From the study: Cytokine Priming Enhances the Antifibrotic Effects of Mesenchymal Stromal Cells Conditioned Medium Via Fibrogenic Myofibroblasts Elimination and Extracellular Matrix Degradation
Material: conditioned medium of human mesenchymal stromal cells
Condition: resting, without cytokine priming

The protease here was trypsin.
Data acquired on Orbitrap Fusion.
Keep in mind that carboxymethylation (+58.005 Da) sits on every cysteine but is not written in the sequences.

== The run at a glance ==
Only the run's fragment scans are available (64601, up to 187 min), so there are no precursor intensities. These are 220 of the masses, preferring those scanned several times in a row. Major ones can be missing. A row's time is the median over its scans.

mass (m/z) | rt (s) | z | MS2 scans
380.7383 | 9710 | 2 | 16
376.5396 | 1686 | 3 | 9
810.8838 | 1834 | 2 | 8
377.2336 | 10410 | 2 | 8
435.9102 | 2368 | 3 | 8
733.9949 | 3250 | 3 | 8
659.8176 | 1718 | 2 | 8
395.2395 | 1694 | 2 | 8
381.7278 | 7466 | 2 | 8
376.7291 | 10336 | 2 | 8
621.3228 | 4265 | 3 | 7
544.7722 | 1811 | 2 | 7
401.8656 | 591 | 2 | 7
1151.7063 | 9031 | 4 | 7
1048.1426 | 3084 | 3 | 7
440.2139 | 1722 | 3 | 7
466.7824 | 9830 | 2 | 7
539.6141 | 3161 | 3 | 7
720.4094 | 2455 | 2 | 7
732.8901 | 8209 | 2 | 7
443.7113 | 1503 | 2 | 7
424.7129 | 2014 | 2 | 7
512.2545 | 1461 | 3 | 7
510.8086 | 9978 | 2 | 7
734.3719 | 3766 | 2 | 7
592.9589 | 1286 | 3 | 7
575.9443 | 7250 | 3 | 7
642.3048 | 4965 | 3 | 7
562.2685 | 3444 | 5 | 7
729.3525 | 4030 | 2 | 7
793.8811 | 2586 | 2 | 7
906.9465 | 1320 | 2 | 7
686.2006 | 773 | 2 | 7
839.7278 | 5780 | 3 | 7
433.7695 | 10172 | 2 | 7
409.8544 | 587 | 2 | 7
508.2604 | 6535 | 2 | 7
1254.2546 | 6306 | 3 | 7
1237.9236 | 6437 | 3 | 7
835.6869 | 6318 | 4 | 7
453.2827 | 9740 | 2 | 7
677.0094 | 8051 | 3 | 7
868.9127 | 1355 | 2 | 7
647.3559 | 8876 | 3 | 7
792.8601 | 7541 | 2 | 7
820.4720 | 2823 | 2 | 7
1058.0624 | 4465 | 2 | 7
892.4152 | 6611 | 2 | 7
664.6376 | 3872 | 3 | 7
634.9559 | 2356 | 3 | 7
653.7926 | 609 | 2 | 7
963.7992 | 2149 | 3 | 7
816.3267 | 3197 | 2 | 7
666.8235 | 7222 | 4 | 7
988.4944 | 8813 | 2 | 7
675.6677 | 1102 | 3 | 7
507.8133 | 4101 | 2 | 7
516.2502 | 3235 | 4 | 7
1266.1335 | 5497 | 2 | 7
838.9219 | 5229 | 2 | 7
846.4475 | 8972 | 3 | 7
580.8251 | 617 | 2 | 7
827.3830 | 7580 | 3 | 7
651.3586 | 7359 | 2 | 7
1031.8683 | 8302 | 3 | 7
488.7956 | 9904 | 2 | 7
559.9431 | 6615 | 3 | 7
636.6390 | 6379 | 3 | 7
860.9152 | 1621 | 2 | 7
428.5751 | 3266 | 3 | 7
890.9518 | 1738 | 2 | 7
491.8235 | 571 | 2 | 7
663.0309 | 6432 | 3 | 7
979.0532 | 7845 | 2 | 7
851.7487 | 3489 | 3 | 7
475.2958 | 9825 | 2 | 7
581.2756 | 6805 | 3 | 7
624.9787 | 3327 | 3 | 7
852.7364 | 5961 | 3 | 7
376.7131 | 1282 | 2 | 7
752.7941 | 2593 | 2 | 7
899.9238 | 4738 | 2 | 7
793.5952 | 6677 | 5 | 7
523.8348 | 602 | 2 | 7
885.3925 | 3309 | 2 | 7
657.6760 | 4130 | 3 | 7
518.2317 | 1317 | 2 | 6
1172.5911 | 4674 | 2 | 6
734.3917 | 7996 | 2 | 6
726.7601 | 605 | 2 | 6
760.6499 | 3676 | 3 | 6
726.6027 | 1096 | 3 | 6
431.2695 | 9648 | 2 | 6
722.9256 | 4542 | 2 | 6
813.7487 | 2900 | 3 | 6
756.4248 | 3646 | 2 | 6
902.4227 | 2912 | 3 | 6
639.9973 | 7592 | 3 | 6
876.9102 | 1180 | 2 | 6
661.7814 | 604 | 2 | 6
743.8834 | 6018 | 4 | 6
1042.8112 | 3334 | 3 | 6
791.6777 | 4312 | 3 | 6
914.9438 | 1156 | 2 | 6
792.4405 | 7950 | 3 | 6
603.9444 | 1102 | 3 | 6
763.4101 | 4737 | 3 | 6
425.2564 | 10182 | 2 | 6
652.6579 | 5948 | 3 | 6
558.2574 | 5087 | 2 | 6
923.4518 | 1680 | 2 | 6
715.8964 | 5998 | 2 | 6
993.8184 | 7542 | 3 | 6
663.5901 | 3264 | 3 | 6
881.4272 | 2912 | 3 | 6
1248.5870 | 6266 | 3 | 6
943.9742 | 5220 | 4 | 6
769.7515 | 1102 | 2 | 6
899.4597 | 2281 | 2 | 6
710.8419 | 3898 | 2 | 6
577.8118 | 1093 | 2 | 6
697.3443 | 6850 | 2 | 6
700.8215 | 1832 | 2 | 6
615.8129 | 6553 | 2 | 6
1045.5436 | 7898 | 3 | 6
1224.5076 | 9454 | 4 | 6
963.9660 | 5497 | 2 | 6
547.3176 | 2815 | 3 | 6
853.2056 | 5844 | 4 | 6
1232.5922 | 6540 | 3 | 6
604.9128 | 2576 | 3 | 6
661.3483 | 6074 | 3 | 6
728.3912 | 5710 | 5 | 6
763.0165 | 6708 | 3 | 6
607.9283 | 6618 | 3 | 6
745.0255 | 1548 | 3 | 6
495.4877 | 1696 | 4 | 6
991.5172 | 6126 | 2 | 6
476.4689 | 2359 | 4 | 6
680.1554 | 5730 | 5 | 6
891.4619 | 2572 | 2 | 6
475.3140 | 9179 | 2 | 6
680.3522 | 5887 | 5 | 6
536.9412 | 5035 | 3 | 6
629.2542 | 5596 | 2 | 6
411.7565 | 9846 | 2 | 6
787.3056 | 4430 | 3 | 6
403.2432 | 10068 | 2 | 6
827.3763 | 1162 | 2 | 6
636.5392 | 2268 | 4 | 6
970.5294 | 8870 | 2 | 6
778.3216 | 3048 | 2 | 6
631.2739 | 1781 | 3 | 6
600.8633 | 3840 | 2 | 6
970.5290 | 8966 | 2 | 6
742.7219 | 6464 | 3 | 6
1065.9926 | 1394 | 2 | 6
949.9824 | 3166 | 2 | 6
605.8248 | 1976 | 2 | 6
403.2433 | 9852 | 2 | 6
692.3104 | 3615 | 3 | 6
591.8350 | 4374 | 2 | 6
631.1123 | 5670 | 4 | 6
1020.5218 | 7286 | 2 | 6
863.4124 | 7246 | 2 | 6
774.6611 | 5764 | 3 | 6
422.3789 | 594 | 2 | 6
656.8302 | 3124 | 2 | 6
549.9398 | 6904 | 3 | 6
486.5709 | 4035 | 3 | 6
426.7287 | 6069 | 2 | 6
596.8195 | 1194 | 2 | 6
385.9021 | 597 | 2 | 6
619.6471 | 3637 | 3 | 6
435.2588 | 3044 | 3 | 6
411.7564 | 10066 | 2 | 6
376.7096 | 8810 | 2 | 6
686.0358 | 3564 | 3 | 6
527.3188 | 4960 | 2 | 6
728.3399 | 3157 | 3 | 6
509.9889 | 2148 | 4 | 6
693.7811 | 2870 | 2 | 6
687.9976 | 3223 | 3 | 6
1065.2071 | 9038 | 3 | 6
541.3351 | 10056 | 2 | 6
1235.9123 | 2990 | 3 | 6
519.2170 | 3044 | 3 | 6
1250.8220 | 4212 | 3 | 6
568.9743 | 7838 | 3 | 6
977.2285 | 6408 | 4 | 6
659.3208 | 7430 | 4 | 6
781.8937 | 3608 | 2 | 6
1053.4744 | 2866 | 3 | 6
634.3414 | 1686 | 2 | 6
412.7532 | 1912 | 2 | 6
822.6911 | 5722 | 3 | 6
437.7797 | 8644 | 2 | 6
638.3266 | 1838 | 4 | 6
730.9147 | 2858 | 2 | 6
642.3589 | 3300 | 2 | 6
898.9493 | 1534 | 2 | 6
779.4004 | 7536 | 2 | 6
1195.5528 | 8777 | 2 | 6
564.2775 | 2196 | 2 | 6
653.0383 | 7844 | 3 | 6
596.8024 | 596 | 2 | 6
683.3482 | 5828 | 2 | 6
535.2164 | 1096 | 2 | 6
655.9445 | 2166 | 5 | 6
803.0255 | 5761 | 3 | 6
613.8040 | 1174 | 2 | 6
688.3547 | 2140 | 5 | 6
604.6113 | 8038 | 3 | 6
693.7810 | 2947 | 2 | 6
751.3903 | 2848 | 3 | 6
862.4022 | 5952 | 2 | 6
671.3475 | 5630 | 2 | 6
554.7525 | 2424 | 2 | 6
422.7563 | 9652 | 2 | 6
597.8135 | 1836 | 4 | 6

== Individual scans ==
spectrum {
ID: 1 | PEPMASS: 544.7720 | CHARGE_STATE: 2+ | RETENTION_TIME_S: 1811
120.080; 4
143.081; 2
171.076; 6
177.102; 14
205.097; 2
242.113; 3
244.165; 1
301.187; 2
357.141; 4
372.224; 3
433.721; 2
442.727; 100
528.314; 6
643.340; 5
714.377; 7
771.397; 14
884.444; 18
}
Leading candidate: GFP[Oxidation]GADGVAGPK - 0.90
Source protein: Collagen alpha-1(I) chain (COL1A1, P02452)
Peak labels: 244.165: y2, 301.187: y3, 372.224: y4, 528.314: y6, 643.340: y7, 714.377: y8, 771.397: y9, 884.444: y10, 442.727: y10^2+, 205.097: b2, 433.721: y10-H2O^2+, 177.102: a2, 143.081: P[Oxidation]G-CO internal, 171.076: P[Oxidation]G internal, 242.113: P[Oxidation]GA internal, 357.141: P[Oxidation]GAD internal, 120.080: imm. F

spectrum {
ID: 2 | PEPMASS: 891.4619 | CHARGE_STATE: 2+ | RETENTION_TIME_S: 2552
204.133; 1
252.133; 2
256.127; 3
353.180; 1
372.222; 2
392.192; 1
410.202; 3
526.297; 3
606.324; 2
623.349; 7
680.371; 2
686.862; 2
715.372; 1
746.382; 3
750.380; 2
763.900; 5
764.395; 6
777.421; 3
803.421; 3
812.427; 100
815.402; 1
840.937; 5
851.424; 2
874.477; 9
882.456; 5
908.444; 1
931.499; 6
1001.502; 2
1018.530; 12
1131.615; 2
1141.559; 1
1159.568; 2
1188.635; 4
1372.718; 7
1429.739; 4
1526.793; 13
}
Leading candidate: TGPPGPSGISGPPGPPGPAGK - 0.99
Source protein: Collagen alpha-2(I) chain (COL1A2, P08123)
Peak labels: 204.133: y2, 372.222: y4, 526.297: y6, 623.349: y7, 680.371: y8, 777.421: y9, 874.477: y10, 931.499: y11, 1018.530: y12, 1131.615: y13, 1188.635: y14, 1372.718: y16, 686.862: y16^2+, 1429.739: y17, 715.372: y17^2+, 1526.793: y18, 763.900: y18^2+, 812.427: y19^2+, 840.937: y20^2+, 256.127: b3, 353.180: b4, 410.202: b5, 764.395: b9, 851.424: b10, 908.444: b11, 1159.568: b14, 606.324: y7-NH3, 1001.502: y12-NH3, 803.421: y19-H2O^2+, 392.192: b5-H2O, 746.382: b9-H2O, 1141.559: b14-H2O, 882.456: prec-H2O^2+, 252.133: GPP internal

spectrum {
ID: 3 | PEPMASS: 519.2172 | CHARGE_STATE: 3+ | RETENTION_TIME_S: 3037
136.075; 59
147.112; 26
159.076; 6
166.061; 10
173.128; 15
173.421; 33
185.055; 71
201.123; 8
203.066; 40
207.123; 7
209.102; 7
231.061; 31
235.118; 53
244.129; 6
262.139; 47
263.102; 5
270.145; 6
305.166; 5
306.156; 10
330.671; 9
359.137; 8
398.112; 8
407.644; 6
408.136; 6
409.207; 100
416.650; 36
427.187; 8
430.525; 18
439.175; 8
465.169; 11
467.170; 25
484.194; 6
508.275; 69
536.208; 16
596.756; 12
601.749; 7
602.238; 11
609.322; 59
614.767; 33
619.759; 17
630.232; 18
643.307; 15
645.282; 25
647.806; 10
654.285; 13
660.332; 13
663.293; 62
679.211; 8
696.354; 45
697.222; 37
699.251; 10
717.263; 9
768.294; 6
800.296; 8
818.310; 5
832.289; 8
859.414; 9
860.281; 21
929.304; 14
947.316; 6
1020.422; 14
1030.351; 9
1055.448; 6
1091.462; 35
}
Leading candidate: DDPHACYSTVFDK - 0.99
Source protein: Albumin (ALB, P02769, Bos taurus), a common contaminant
Peak labels: 147.112: y1, 262.139: y2, 409.207: y3, 508.275: y4, 609.322: y5, 305.166: y5^2+, 696.354: y6, 859.414: y7, 1020.422: y8, 1091.462: y9, 614.767: y10^2+, 663.293: y11^2+, 231.061: b2, 465.169: b4, 536.208: b5, 697.222: b6, 860.281: b7, 947.316: b8, 244.129: y2-H2O, 654.285: y11-H2O^2+, 679.211: b6-H2O, 929.304: b8-H2O, 1030.351: b9-H2O, 203.066: a2, 832.289: a7, 173.128: TV-CO internal, 201.123: TV internal, 207.123: PH-CO internal, 209.102: HA internal, 235.118: PH internal, 263.102: FD internal, 306.156: PHA internal, 467.170: PHAC internal, 630.232: PHACY internal, 717.263: PHACYS internal, 136.075: imm. Y

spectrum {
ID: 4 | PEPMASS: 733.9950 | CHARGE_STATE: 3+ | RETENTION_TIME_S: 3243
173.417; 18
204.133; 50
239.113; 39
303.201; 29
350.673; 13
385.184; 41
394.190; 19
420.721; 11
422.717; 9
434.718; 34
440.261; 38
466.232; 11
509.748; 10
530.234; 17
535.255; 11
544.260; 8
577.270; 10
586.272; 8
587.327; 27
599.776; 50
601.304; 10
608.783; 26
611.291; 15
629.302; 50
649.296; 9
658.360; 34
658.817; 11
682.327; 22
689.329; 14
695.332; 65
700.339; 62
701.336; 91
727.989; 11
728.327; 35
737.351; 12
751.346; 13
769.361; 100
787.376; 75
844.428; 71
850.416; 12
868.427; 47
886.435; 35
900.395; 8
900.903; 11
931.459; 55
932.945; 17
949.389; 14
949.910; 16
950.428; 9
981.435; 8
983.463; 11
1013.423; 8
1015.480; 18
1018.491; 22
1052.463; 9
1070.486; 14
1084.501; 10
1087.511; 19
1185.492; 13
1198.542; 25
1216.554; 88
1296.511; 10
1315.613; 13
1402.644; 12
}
Leading candidate: HTFSGVASVES[Phospho]SSGEAFHVGK - 0.95
Source protein: Alpha-2-HS-glycoprotein (AHSG, P12763, Bos taurus), a common contaminant
Peak labels: 204.133: y2, 303.201: y3, 440.261: y4, 587.327: y5, 658.360: y6, 844.428: y8, 422.717: y8^2+, 931.459: y9, 466.232: y9^2+, 1018.491: y10, 509.748: y10^2+, 1185.492: y11, 981.435: y19^2+, 239.113: b2, 530.234: b5, 629.302: b6, 700.339: b7, 350.673: b7^2+, 787.376: b8, 394.190: b8^2+, 886.435: b9, 1015.480: b10, 949.389: b18^2+, 1087.511: y11-H3PO4, 544.260: y11-H3PO4^2+, 1216.554: y12-H3PO4, 1296.511: y12-H2O, 608.783: y12-H3PO4^2+, 1402.644: y14-H3PO4, 737.351: y15-H3PO4^2+, 611.291: b6-H2O, 682.327: b7-H2O, 769.361: b8-H2O, 385.184: b8-H2O^2+, 868.427: b9-H2O, 434.718: b9-H2O^2+, 1084.501: b11-H3PO4, 586.272: b12-H3PO4^2+, 900.395: b18-H3PO4^2+, 601.304: a6, 701.336: prec-H3PO4^3+, 727.989: prec-H2O^3+, 900.903: b18-H3PO4^2+ isotope

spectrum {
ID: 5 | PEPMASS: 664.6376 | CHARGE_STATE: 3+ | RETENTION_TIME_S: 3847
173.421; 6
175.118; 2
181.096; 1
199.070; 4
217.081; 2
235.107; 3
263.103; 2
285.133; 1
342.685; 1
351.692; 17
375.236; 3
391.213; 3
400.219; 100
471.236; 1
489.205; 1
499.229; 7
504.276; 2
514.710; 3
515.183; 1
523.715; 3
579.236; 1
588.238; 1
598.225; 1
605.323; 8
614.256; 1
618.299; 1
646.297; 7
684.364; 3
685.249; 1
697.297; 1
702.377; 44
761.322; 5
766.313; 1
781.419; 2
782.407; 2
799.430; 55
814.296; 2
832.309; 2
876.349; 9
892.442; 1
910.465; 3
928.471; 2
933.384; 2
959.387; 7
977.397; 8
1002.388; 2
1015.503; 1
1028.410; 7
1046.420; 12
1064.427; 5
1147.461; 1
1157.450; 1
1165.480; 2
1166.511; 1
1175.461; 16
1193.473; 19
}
Leading candidate: DFVHFDDTSEPPTETVR - 0.99
Source protein: Alpha-2-macroglobulin (A2M, Q7SIH1, Bos taurus), a common contaminant
Peak labels: 175.118: y1, 375.236: y3, 504.276: y4, 605.323: y5, 702.377: y6, 351.692: y6^2+, 799.430: y7, 400.219: y7^2+, 928.471: y8, 1015.503: y9, 263.103: b2, 499.229: b4, 646.297: b5, 761.322: b6, 876.349: b7, 977.397: b8, 489.205: b8^2+, 1064.427: b9, 1193.473: b10, 684.364: y6-H2O, 342.685: y6-H2O^2+, 781.419: y7-H2O, 782.407: y7-NH3, 391.213: y7-H2O^2+, 910.465: y8-H2O, 959.387: b8-H2O, 1046.420: b9-H2O, 523.715: b9-H2O^2+, 1175.461: b10-H2O, 588.238: b10-H2O^2+, 235.107: a2, 471.236: a4, 618.299: a5, 1165.480: a10, 199.070: DT-H2O internal, 217.081: DT internal, 285.133: HF internal

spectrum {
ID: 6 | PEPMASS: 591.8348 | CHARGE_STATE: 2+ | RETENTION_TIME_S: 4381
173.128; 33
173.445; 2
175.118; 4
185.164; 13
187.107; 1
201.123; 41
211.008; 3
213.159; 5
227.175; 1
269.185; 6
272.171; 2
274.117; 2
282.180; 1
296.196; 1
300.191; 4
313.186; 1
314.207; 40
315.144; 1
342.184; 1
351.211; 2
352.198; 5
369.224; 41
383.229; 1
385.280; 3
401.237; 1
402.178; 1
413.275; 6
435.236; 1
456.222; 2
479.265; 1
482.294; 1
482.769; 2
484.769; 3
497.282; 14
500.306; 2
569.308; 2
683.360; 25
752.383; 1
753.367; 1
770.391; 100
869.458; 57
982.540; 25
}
Leading candidate: SLLVSWQPPR - 0.99
Source protein: Fibronectin (FN1, P02751)
Peak labels: 175.118: y1, 272.171: y2, 369.224: y3, 497.282: y4, 683.360: y5, 342.184: y5^2+, 770.391: y6, 869.458: y7, 435.236: y7^2+, 982.540: y8, 201.123: b2, 314.207: b3, 413.275: b4, 500.306: b5, 351.211: y3-H2O, 352.198: y3-NH3, 752.383: y6-H2O, 753.367: y6-NH3, 482.769: y8-H2O^2+, 296.196: b3-H2O, 482.294: b5-H2O, 173.128: a2, 385.280: a4, 185.164: LV-CO internal, 187.107: VS internal, 213.159: LV internal, 227.175: LL internal, 274.117: SW internal, 282.180: LVS-H2O internal, 300.191: LVS internal, 315.144: WQ internal, 402.178: SWQ internal

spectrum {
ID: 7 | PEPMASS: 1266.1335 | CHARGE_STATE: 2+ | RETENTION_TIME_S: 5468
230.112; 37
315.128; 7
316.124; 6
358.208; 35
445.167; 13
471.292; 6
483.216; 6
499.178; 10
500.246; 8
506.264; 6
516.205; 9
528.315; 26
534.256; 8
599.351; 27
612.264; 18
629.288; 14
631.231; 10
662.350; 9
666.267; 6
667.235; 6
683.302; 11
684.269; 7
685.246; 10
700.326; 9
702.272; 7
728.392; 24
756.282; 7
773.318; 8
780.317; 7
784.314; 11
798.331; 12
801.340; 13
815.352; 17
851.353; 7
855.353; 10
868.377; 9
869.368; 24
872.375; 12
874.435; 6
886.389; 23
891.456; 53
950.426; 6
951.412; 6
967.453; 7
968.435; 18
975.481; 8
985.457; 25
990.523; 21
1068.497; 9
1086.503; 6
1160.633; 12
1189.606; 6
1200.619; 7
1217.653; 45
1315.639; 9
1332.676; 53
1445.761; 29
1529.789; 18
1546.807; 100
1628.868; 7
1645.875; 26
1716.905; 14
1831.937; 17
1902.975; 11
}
Leading candidate: AISNNEADAVTLDGGLVYEAGLKPN - 0.99
Source protein: Serotransferrin (TF, Q29443, Bos taurus), a common contaminant
Peak labels: 230.112: y2, 358.208: y3, 471.292: y4, 528.315: y5, 599.351: y6, 728.392: y7, 891.456: y8, 990.523: y9, 1160.633: y11, 1217.653: y12, 1332.676: y13, 1445.761: y14, 1546.807: y15, 1645.875: y16, 1716.905: y17, 1831.937: y18, 1902.975: y19, 500.246: b5, 629.288: b6, 700.326: b7, 815.352: b8, 886.389: b9, 985.457: b10, 1086.503: b11, 874.435: y8-NH3, 1200.619: y12-NH3, 1529.789: y15-NH3, 483.216: b5-NH3, 612.264: b6-NH3, 683.302: b7-NH3, 798.331: b8-NH3, 868.377: b9-H2O, 869.368: b9-NH3, 967.453: b10-H2O, 968.435: b10-NH3, 1068.497: b11-H2O, 315.128: NEA internal, 316.124: SNN internal, 445.167: SNNE internal

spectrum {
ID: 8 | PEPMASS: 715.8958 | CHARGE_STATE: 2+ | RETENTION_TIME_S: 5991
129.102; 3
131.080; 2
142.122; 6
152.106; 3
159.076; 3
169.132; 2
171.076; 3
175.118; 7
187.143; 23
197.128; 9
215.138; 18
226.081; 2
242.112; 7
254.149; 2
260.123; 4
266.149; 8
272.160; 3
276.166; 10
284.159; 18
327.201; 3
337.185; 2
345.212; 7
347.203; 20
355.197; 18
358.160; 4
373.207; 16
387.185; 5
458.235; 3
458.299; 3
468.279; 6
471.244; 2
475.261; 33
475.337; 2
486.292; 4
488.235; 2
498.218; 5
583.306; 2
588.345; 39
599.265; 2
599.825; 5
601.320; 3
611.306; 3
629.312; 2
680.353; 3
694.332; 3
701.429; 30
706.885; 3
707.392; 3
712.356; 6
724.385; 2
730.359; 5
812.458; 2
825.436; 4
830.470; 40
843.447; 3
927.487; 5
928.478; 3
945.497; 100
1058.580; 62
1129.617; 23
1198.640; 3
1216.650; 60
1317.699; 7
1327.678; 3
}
Leading candidate: LTSALDELLQATR - 0.99
Source protein: Pentraxin-related protein PTX3 (PTX3, P26022)
Peak labels: 175.118: y1, 276.166: y2, 347.203: y3, 475.261: y4, 588.345: y5, 701.429: y6, 830.470: y7, 945.497: y8, 1058.580: y9, 1129.617: y10, 1216.650: y11, 1317.699: y12, 215.138: b2, 373.207: b4, 486.292: b5, 601.320: b6, 730.359: b7, 843.447: b8, 458.235: y4-NH3, 812.458: y7-H2O, 927.487: y8-H2O, 928.478: y8-NH3, 1198.640: y11-H2O, 599.825: y11-H2O^2+, 197.128: b2-H2O, 284.159: b3-H2O, 355.197: b4-H2O, 468.279: b5-H2O, 583.306: b6-H2O, 712.356: b7-H2O, 825.436: b8-H2O, 187.143: a2, 345.212: a4, 458.299: a5, 706.885: prec-H2O^2+, 131.080: SA-CO internal, 159.076: SA internal, 242.112: TSA-H2O internal, 254.149: SAL-H2O internal, 260.123: TSA internal, 272.160: SAL internal, 358.160: LDE internal, 387.185: SALD internal, 471.244: LDEL internal, 707.392: prec-H2O^2+ isotope

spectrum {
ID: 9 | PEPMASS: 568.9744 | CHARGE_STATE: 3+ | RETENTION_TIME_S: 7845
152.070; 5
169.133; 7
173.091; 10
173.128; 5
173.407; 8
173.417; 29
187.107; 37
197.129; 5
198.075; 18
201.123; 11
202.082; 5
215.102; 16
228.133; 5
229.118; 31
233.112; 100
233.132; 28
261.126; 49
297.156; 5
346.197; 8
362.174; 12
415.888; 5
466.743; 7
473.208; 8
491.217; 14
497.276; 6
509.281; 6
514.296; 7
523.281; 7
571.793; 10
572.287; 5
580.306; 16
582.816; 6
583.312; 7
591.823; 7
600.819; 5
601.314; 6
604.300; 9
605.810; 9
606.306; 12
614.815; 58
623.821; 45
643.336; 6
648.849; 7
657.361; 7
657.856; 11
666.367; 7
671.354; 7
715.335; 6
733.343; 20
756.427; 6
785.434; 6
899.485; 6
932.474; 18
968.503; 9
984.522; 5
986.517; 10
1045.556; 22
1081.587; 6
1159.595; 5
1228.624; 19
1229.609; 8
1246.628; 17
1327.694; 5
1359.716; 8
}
Leading candidate: M[Oxidation]LTELEKALNSIIDV - 0.99
Source protein: Protein S100-A8 (S100A8, P05109)
Peak labels: 233.112: y2, 346.197: y3, 261.126: b2, 362.174: b3, 491.217: b4, 604.300: b5, 733.343: b6, 932.474: b8, 466.743: b8^2+, 1045.556: b9, 523.281: b9^2+, 1159.595: b10, 580.306: b10^2+, 1246.628: b11, 623.821: b11^2+, 1359.716: b12, 215.102: y2-H2O, 643.336: y6-NH3, 197.129: b2-CH4SO, 473.208: b4-H2O, 715.335: b6-H2O, 571.793: b10-NH3^2+, 1228.624: b11-H2O, 1229.609: b11-NH3, 614.815: b11-H2O^2+, 671.354: b12-H2O^2+, 233.132: a2, 173.128: SI-CO internal, 201.123: SI internal, 202.082: NS internal, 228.133: LN internal, 229.118: ID internal

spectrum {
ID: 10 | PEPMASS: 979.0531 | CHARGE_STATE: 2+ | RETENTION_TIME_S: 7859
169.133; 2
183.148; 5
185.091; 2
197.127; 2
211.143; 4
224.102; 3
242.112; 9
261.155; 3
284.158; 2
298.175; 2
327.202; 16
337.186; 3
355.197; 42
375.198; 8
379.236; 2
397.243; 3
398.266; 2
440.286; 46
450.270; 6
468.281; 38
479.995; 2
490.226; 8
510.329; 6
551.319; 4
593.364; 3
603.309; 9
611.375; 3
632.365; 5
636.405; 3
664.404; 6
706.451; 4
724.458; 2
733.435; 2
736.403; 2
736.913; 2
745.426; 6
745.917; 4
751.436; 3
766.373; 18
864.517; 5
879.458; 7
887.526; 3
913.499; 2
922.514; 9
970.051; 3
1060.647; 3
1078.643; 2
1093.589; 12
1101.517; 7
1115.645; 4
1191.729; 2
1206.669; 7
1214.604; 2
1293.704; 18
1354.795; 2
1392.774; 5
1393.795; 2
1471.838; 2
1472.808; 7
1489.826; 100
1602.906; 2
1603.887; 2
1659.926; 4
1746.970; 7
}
Leading candidate: LPSGLPVSLLTLYLDNNK - 0.99
Source protein: Lumican (LUM, P51884)
Peak labels: 261.155: y2, 375.198: y3, 490.226: y4, 603.309: y5, 766.373: y6, 879.458: y7, 1093.589: y9, 1206.669: y10, 1293.704: y11, 1392.774: y12, 1489.826: y13, 1602.906: y14, 1659.926: y15, 1746.970: y16, 922.514: y17^2+, 211.143: b2, 298.175: b3, 355.197: b4, 468.281: b5, 664.404: b7, 751.436: b8, 864.517: b9, 1078.643: b11, 1191.729: b12, 1354.795: b13, 1472.808: y13-NH3, 736.403: y13-H2O^2+, 913.499: y17-H2O^2+, 337.186: b4-H2O, 450.270: b5-H2O, 1060.647: b11-H2O, 183.148: a2, 327.202: a4, 440.286: a5, 636.405: a7, 970.051: prec-H2O^2+, 169.133: PV-CO internal, 185.091: PS internal, 197.127: PV internal, 224.102: PSG-H2O internal, 242.112: PSG internal, 284.158: PVS internal, 397.243: LPVS internal, 510.329: PVSLL internal, 551.319: PSGLPV internal, 611.375: PVSLLT internal

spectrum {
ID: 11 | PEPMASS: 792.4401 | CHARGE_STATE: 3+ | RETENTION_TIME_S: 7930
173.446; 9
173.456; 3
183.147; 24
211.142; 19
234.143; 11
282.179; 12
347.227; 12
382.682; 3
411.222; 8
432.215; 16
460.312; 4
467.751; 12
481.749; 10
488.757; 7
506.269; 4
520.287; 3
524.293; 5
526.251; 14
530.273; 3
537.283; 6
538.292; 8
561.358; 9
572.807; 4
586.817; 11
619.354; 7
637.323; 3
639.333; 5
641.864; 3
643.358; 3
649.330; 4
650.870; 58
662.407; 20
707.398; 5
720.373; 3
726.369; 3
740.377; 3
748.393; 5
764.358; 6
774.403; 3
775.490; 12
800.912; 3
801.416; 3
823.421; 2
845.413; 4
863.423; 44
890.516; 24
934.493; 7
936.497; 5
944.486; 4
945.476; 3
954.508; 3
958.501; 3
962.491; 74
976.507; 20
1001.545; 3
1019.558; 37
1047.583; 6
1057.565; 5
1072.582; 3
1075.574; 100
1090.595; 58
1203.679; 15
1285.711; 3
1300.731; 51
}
Leading candidate: VPTAHLEDVLPLAEDITTILSK - 0.99
Source protein: Vitamin D-binding protein (GC, Q3MHN5, Bos taurus), a common contaminant
Peak labels: 234.143: y2, 347.227: y3, 460.312: y4, 561.358: y5, 662.407: y6, 775.490: y7, 890.516: y8, 1019.558: y9, 1090.595: y10, 1203.679: y11, 1300.731: y12, 650.870: y12^2+, 506.269: b5, 619.354: b6, 748.393: b7, 863.423: b8, 432.215: b8^2+, 962.491: b9, 481.749: b9^2+, 1075.574: b10, 538.292: b10^2+, 586.817: b11^2+, 1285.711: b12, 643.358: b12^2+, 800.912: b15^2+, 958.501: b18^2+, 1001.545: y9-H2O, 1072.582: y10-H2O, 537.283: y10-NH3^2+, 641.864: y12-H2O^2+, 845.413: b8-H2O, 944.486: b9-H2O, 1057.565: b10-H2O, 934.493: a9, 1047.583: a10, 183.147: LP-CO internal, 211.142: LP internal, 282.179: PLA internal, 411.222: PLAE internal, 520.287: PTAHL internal, 526.251: PLAED internal, 639.333: PLAEDI internal, 649.330: PTAHLE internal, 801.416: b15^2+ isotope

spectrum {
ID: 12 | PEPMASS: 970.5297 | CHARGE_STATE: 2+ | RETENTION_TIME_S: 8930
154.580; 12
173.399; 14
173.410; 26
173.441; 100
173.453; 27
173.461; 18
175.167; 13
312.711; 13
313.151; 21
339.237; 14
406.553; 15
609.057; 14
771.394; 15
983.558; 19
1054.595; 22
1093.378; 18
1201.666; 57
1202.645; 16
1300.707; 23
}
Leading candidate: VLDPNTVFALVNYISFK - 0.90
Source protein: Alpha-1-antiproteinase (SERPINA1, P34955, Bos taurus), a common contaminant
Peak labels: 771.394: y6, 983.558: y8, 1054.595: y9, 1201.666: y10, 313.151: PNT internal

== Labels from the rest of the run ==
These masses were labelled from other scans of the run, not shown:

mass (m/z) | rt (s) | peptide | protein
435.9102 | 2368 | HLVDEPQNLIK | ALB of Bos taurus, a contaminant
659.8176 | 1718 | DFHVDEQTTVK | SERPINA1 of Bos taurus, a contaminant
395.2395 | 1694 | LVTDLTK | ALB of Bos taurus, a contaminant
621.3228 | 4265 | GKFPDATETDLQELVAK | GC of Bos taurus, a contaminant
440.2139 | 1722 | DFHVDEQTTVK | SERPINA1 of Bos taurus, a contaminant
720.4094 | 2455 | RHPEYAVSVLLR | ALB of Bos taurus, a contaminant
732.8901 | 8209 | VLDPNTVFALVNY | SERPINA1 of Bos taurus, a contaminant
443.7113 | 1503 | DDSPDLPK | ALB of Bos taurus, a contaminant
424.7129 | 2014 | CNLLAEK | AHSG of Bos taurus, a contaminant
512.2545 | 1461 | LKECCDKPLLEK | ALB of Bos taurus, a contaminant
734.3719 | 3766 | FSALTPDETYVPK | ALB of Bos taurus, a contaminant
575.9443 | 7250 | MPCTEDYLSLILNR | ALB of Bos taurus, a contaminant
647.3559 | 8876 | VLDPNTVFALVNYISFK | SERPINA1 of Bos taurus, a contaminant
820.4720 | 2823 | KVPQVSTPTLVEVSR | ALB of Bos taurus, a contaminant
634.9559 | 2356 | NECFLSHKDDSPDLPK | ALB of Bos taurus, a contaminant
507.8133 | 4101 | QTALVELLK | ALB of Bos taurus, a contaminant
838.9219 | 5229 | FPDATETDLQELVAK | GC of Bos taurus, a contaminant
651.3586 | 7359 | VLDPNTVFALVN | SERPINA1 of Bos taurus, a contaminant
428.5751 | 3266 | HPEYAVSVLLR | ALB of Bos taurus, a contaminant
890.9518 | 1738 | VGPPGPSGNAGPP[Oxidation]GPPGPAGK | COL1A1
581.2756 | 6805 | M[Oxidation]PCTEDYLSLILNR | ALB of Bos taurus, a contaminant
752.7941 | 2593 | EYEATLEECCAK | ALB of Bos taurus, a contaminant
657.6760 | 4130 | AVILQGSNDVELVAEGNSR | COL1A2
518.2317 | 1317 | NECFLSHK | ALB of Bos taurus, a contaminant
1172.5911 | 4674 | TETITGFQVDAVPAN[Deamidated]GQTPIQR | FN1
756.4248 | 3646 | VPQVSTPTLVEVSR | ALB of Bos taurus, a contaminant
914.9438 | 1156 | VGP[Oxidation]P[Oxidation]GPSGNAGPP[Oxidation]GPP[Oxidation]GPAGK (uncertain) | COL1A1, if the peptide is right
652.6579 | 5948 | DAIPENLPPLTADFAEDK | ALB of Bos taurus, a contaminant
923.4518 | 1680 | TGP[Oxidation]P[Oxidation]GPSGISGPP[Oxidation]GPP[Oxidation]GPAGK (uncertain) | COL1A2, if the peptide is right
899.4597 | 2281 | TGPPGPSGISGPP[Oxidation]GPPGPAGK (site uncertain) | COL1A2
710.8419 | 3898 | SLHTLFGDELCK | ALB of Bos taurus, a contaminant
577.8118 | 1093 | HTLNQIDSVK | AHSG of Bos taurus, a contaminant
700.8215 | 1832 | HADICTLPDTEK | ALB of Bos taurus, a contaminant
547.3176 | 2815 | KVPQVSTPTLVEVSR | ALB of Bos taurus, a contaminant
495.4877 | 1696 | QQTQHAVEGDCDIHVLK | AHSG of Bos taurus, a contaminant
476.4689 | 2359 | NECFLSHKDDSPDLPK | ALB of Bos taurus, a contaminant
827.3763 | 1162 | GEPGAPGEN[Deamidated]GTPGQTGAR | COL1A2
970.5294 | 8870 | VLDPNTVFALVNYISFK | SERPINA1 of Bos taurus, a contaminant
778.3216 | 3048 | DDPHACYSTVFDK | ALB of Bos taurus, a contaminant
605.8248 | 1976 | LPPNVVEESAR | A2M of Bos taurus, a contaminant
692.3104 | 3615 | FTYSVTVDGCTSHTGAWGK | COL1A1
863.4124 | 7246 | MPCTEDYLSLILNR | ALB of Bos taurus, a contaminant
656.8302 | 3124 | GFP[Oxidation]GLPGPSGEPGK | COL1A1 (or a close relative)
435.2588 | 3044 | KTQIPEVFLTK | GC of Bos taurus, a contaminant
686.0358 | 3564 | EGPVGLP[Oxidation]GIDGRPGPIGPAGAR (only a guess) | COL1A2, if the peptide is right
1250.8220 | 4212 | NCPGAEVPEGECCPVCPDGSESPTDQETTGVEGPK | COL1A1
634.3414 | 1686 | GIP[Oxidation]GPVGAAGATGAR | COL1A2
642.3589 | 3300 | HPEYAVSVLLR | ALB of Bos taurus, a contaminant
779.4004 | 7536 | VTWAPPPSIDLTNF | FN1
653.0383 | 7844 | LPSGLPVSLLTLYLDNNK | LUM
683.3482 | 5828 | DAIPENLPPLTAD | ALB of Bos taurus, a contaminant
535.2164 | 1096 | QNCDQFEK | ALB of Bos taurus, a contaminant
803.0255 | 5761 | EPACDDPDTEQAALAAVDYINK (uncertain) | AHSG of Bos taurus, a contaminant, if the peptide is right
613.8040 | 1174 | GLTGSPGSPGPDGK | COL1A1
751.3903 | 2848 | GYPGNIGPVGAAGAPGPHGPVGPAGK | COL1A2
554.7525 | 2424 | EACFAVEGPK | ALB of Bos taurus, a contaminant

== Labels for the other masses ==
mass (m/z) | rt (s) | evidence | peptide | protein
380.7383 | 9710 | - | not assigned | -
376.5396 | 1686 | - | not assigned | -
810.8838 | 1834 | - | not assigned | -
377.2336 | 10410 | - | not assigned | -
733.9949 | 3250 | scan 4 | HTFSGVASVES[Phospho]SSGEAFHVGK | AHSG of Bos taurus, a contaminant
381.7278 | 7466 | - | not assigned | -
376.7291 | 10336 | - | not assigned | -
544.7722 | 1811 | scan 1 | GFP[Oxidation]GADGVAGPK | COL1A1
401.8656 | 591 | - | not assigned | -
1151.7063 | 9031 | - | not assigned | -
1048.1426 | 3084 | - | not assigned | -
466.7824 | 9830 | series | probably a PEG-type polymer or detergent, in a series with steps of C2H4O | -
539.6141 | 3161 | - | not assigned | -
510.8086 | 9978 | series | probably a PEG-type polymer or detergent, in a series with steps of C2H4O | -
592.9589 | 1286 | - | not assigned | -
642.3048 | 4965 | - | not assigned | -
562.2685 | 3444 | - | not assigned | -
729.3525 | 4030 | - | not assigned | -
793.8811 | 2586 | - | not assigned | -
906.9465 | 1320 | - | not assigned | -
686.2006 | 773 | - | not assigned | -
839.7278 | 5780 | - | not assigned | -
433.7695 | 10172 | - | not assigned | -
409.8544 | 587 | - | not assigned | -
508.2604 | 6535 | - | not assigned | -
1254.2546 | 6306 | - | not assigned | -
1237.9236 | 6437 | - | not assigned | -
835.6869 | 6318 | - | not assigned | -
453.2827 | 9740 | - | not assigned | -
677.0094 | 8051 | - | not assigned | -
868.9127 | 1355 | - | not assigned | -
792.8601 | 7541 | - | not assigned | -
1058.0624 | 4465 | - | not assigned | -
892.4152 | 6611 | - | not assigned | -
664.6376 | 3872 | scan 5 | DFVHFDDTSEPPTETVR | A2M of Bos taurus, a contaminant
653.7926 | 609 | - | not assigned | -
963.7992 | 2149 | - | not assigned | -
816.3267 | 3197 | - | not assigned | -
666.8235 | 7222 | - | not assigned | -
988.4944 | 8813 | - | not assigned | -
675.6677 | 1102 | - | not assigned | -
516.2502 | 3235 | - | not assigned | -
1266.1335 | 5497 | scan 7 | AISNNEADAVTLDGGLVYEAGLKPN | TF of Bos taurus, a contaminant
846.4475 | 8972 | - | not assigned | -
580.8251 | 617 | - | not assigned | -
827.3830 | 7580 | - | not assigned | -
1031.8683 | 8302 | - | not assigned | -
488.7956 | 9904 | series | probably a PEG-type polymer or detergent, in a series with steps of C2H4O | -
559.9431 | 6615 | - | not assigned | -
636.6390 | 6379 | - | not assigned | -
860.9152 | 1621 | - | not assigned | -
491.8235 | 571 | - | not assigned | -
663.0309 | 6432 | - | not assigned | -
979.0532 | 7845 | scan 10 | LPSGLPVSLLTLYLDNNK | LUM
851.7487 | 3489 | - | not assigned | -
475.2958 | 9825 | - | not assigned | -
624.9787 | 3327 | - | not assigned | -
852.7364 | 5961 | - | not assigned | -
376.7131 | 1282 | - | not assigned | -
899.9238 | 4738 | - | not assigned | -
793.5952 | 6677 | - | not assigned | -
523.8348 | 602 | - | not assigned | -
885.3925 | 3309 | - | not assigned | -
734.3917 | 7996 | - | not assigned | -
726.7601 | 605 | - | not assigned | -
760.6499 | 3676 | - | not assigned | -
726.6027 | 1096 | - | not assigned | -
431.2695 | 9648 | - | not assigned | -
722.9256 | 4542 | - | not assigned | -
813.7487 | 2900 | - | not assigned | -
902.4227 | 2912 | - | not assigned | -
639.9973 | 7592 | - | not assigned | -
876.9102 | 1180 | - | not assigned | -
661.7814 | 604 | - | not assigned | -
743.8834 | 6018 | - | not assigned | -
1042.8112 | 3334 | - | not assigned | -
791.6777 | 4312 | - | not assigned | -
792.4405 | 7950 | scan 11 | VPTAHLEDVLPLAEDITTILSK | GC of Bos taurus, a contaminant
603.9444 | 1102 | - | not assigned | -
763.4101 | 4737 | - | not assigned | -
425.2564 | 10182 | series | probably a PEG-type polymer or detergent, in a series with steps of C2H4O | -
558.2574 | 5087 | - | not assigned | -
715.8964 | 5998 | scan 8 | LTSALDELLQATR | PTX3
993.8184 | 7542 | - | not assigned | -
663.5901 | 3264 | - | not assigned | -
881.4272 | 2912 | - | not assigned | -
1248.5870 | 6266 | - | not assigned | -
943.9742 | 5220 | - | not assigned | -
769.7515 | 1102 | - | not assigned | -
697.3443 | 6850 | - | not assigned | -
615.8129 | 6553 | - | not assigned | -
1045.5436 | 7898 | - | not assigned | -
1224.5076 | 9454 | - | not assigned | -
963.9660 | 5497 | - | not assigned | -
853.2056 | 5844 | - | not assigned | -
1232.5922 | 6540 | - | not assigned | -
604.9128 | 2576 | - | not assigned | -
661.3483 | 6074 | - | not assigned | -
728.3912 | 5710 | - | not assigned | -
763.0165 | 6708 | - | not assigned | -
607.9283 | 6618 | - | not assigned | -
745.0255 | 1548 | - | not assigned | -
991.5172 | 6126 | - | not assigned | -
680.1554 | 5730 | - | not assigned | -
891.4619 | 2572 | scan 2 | TGPPGPSGISGPPGPPGPAGK | COL1A2
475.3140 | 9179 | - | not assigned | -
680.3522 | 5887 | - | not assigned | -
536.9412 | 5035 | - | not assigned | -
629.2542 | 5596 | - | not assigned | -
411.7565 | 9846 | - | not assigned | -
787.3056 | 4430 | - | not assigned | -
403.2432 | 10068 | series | probably a PEG-type polymer or detergent, in a series with steps of C2H4O | -
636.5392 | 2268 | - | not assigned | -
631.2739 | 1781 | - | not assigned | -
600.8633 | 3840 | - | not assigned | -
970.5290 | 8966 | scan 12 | VLDPNTVFALVNYISFK | SERPINA1 of Bos taurus, a contaminant
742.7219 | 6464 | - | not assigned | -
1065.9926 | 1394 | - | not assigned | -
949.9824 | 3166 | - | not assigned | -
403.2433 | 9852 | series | probably a PEG-type polymer or detergent, in a series with steps of C2H4O | -
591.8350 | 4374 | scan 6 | SLLVSWQPPR | FN1
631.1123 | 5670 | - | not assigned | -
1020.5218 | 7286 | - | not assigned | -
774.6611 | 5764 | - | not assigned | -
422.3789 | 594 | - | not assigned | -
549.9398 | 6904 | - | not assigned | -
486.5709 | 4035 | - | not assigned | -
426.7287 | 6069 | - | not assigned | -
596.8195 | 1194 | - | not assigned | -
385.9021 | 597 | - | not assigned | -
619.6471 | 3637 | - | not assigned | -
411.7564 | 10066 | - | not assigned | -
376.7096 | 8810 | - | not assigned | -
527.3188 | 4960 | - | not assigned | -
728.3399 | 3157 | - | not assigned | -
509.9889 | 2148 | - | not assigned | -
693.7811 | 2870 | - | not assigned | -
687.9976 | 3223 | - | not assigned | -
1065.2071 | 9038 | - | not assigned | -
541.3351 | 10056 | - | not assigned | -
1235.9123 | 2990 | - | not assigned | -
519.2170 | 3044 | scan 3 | DDPHACYSTVFDK | ALB of Bos taurus, a contaminant
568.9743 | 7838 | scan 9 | M[Oxidation]LTELEKALNSIIDV | S100A8
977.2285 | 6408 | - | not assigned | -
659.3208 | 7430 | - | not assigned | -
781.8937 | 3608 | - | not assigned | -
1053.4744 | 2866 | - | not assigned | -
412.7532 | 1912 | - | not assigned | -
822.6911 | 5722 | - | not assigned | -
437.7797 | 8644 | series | probably a PEG-type polymer or detergent, in a series with steps of C2H4O | -
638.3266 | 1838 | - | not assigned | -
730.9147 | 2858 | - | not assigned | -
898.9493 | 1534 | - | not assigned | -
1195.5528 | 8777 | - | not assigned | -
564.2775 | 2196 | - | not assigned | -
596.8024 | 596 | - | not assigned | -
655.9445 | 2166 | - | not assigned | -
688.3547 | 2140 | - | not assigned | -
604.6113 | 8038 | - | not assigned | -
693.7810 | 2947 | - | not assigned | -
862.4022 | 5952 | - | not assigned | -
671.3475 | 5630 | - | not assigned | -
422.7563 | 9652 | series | probably a PEG-type polymer or detergent, in a series with steps of C2H4O | -
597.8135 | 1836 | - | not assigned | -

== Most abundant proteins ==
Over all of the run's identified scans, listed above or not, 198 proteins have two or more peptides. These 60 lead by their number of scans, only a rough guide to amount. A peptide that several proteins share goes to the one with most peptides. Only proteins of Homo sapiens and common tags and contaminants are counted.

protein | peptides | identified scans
Albumin (ALB, P02769, Bos taurus), a common contaminant | 262 | 1606
Alpha-2-HS-glycoprotein (AHSG, P12763, Bos taurus), a common contaminant | 77 | 469
Collagen alpha-2(I) chain (COL1A2, P08123) | 87 | 428
Serotransferrin (TF, Q29443, Bos taurus), a common contaminant | 126 | 415
Collagen alpha-1(I) chain (COL1A1, P02452) | 90 | 410
Fibronectin (FN1, P02751) | 131 | 357
Alpha-1-antiproteinase (SERPINA1, P34955, Bos taurus), a common contaminant | 71 | 321
Alpha-2-macroglobulin (A2M, Q7SIH1, Bos taurus), a common contaminant | 100 | 241
Collagen alpha-1(III) chain (COL3A1, P02461) | 50 | 141
SPARC (SPARC, P09486) | 39 | 135
Complement C3 (C3, Q2UVX4, Bos taurus), a common contaminant | 74 | 132
Trypsin (P00761, Sus scrofa), a common contaminant | 22 | 119
Periostin (POSTN, Q15063) | 46 | 109
Vitamin D-binding protein (GC, Q3MHN5, Bos taurus), a common contaminant | 36 | 106
Keratin, type II cytoskeletal 1 (KRT1, P04264), a common contaminant | 40 | 103
Collagen alpha-1(VI) chain (COL6A1, P12109) | 41 | 92
Keratin, type I cytoskeletal 9 (KRT9, P35527), a common contaminant | 32 | 87
Transforming growth factor-beta-induced protein ig-h3 (TGFBI, Q15582) | 32 | 83
Keratin, type I cytoskeletal 10 (KRT10, P13645), a common contaminant | 39 | 82
72 kDa type IV collagenase (MMP2, P08253) | 34 | 81
Pentraxin-related protein PTX3 (PTX3, P26022) | 30 | 72
Apolipoprotein A-I (APOA1, P15497, Bos taurus), a common contaminant | 32 | 63
Metalloproteinase inhibitor 1 (TIMP1, P01033) | 24 | 57
Thrombospondin-1 (THBS1, P07996) | 33 | 53
Lumican (LUM, P51884) | 20 | 53
Antithrombin-III (SERPINC1, P41361, Bos taurus), a common contaminant | 25 | 52
Complement C1r subcomponent (C1R, P00736) | 30 | 51
Follistatin-related protein 1 (FSTL1, Q12841) | 23 | 49
Plasminogen activator inhibitor 1 (SERPINE1, P05121) | 21 | 49
EGF-containing fibulin-like extracellular matrix protein 1 (EFEMP1, Q12805) | 19 | 47
Keratin, type II cytoskeletal 2 epidermal (KRT2, P35908), a common contaminant | 27 | 42
Complement C1s subcomponent (C1S, P09871) | 21 | 41
Inter-alpha-trypsin inhibitor heavy chain H4 (ITIH4, Q3T052, Bos taurus), a common contaminant | 25 | 40
Biglycan (BGN, P21810) | 15 | 40
Insulin-like growth factor-binding protein 7 (IGFBP7, Q16270) | 17 | 39
Collagen alpha-1(V) chain (COL5A1, P20908) | 22 | 38
Galectin-3-binding protein (LGALS3BP, Q08380) | 19 | 35
Procollagen C-endopeptidase enhancer 1 (PCOLCE, Q15113) | 16 | 33
Cartilage oligomeric matrix protein (COMP, P49747) | 22 | 31
Prosaposin (PSAP, P07602) | 13 | 31
Pigment epithelium-derived factor (SERPINF1, P36955) | 16 | 30
Collagen alpha-2(V) chain (COL5A2, P05997) | 19 | 28
Collagen alpha-2(VI) chain (COL6A2, P12110) | 15 | 27
Keratin, type II cuticular Hb3 (KRT83, P78385), a common contaminant | 18 | 26
Alpha-actinin-4 (ACTN4, O43707) | 19 | 23
Thrombospondin-2 (THBS2, P35442) | 17 | 23
Metalloproteinase inhibitor 2 (TIMP2, P16035) | 11 | 22
Collagen alpha-3(VI) chain (COL6A3, P12111) | 19 | 21
Fibulin-1 (FBLN1, P23142) | 17 | 21
Actin, cytoplasmic 2 (ACTG1, P63261) (or a close relative) | 10 | 20
Decorin (DCN, P07585) | 10 | 20
Transthyretin (TTR, O46375, Bos taurus), a common contaminant | 9 | 20
Glia-derived nexin (SERPINE2, P07093) | 13 | 19
Protein S100-A8 (S100A8, P05109) | 6 | 19
Laminin subunit gamma-1 (LAMC1, P11047) | 16 | 18
Gelsolin (GSN, P06396) | 14 | 18
Nucleobindin-1 (NUCB1, Q02818) | 14 | 18
Annexin A2 (ANXA2, P07355) | 13 | 16
Lysyl oxidase homolog 2 (LOXL2, Q9Y4K0) | 13 | 16
Pigment epithelium-derived factor (SERPINF1, Q95121, Bos taurus), a common contaminant | 11 | 16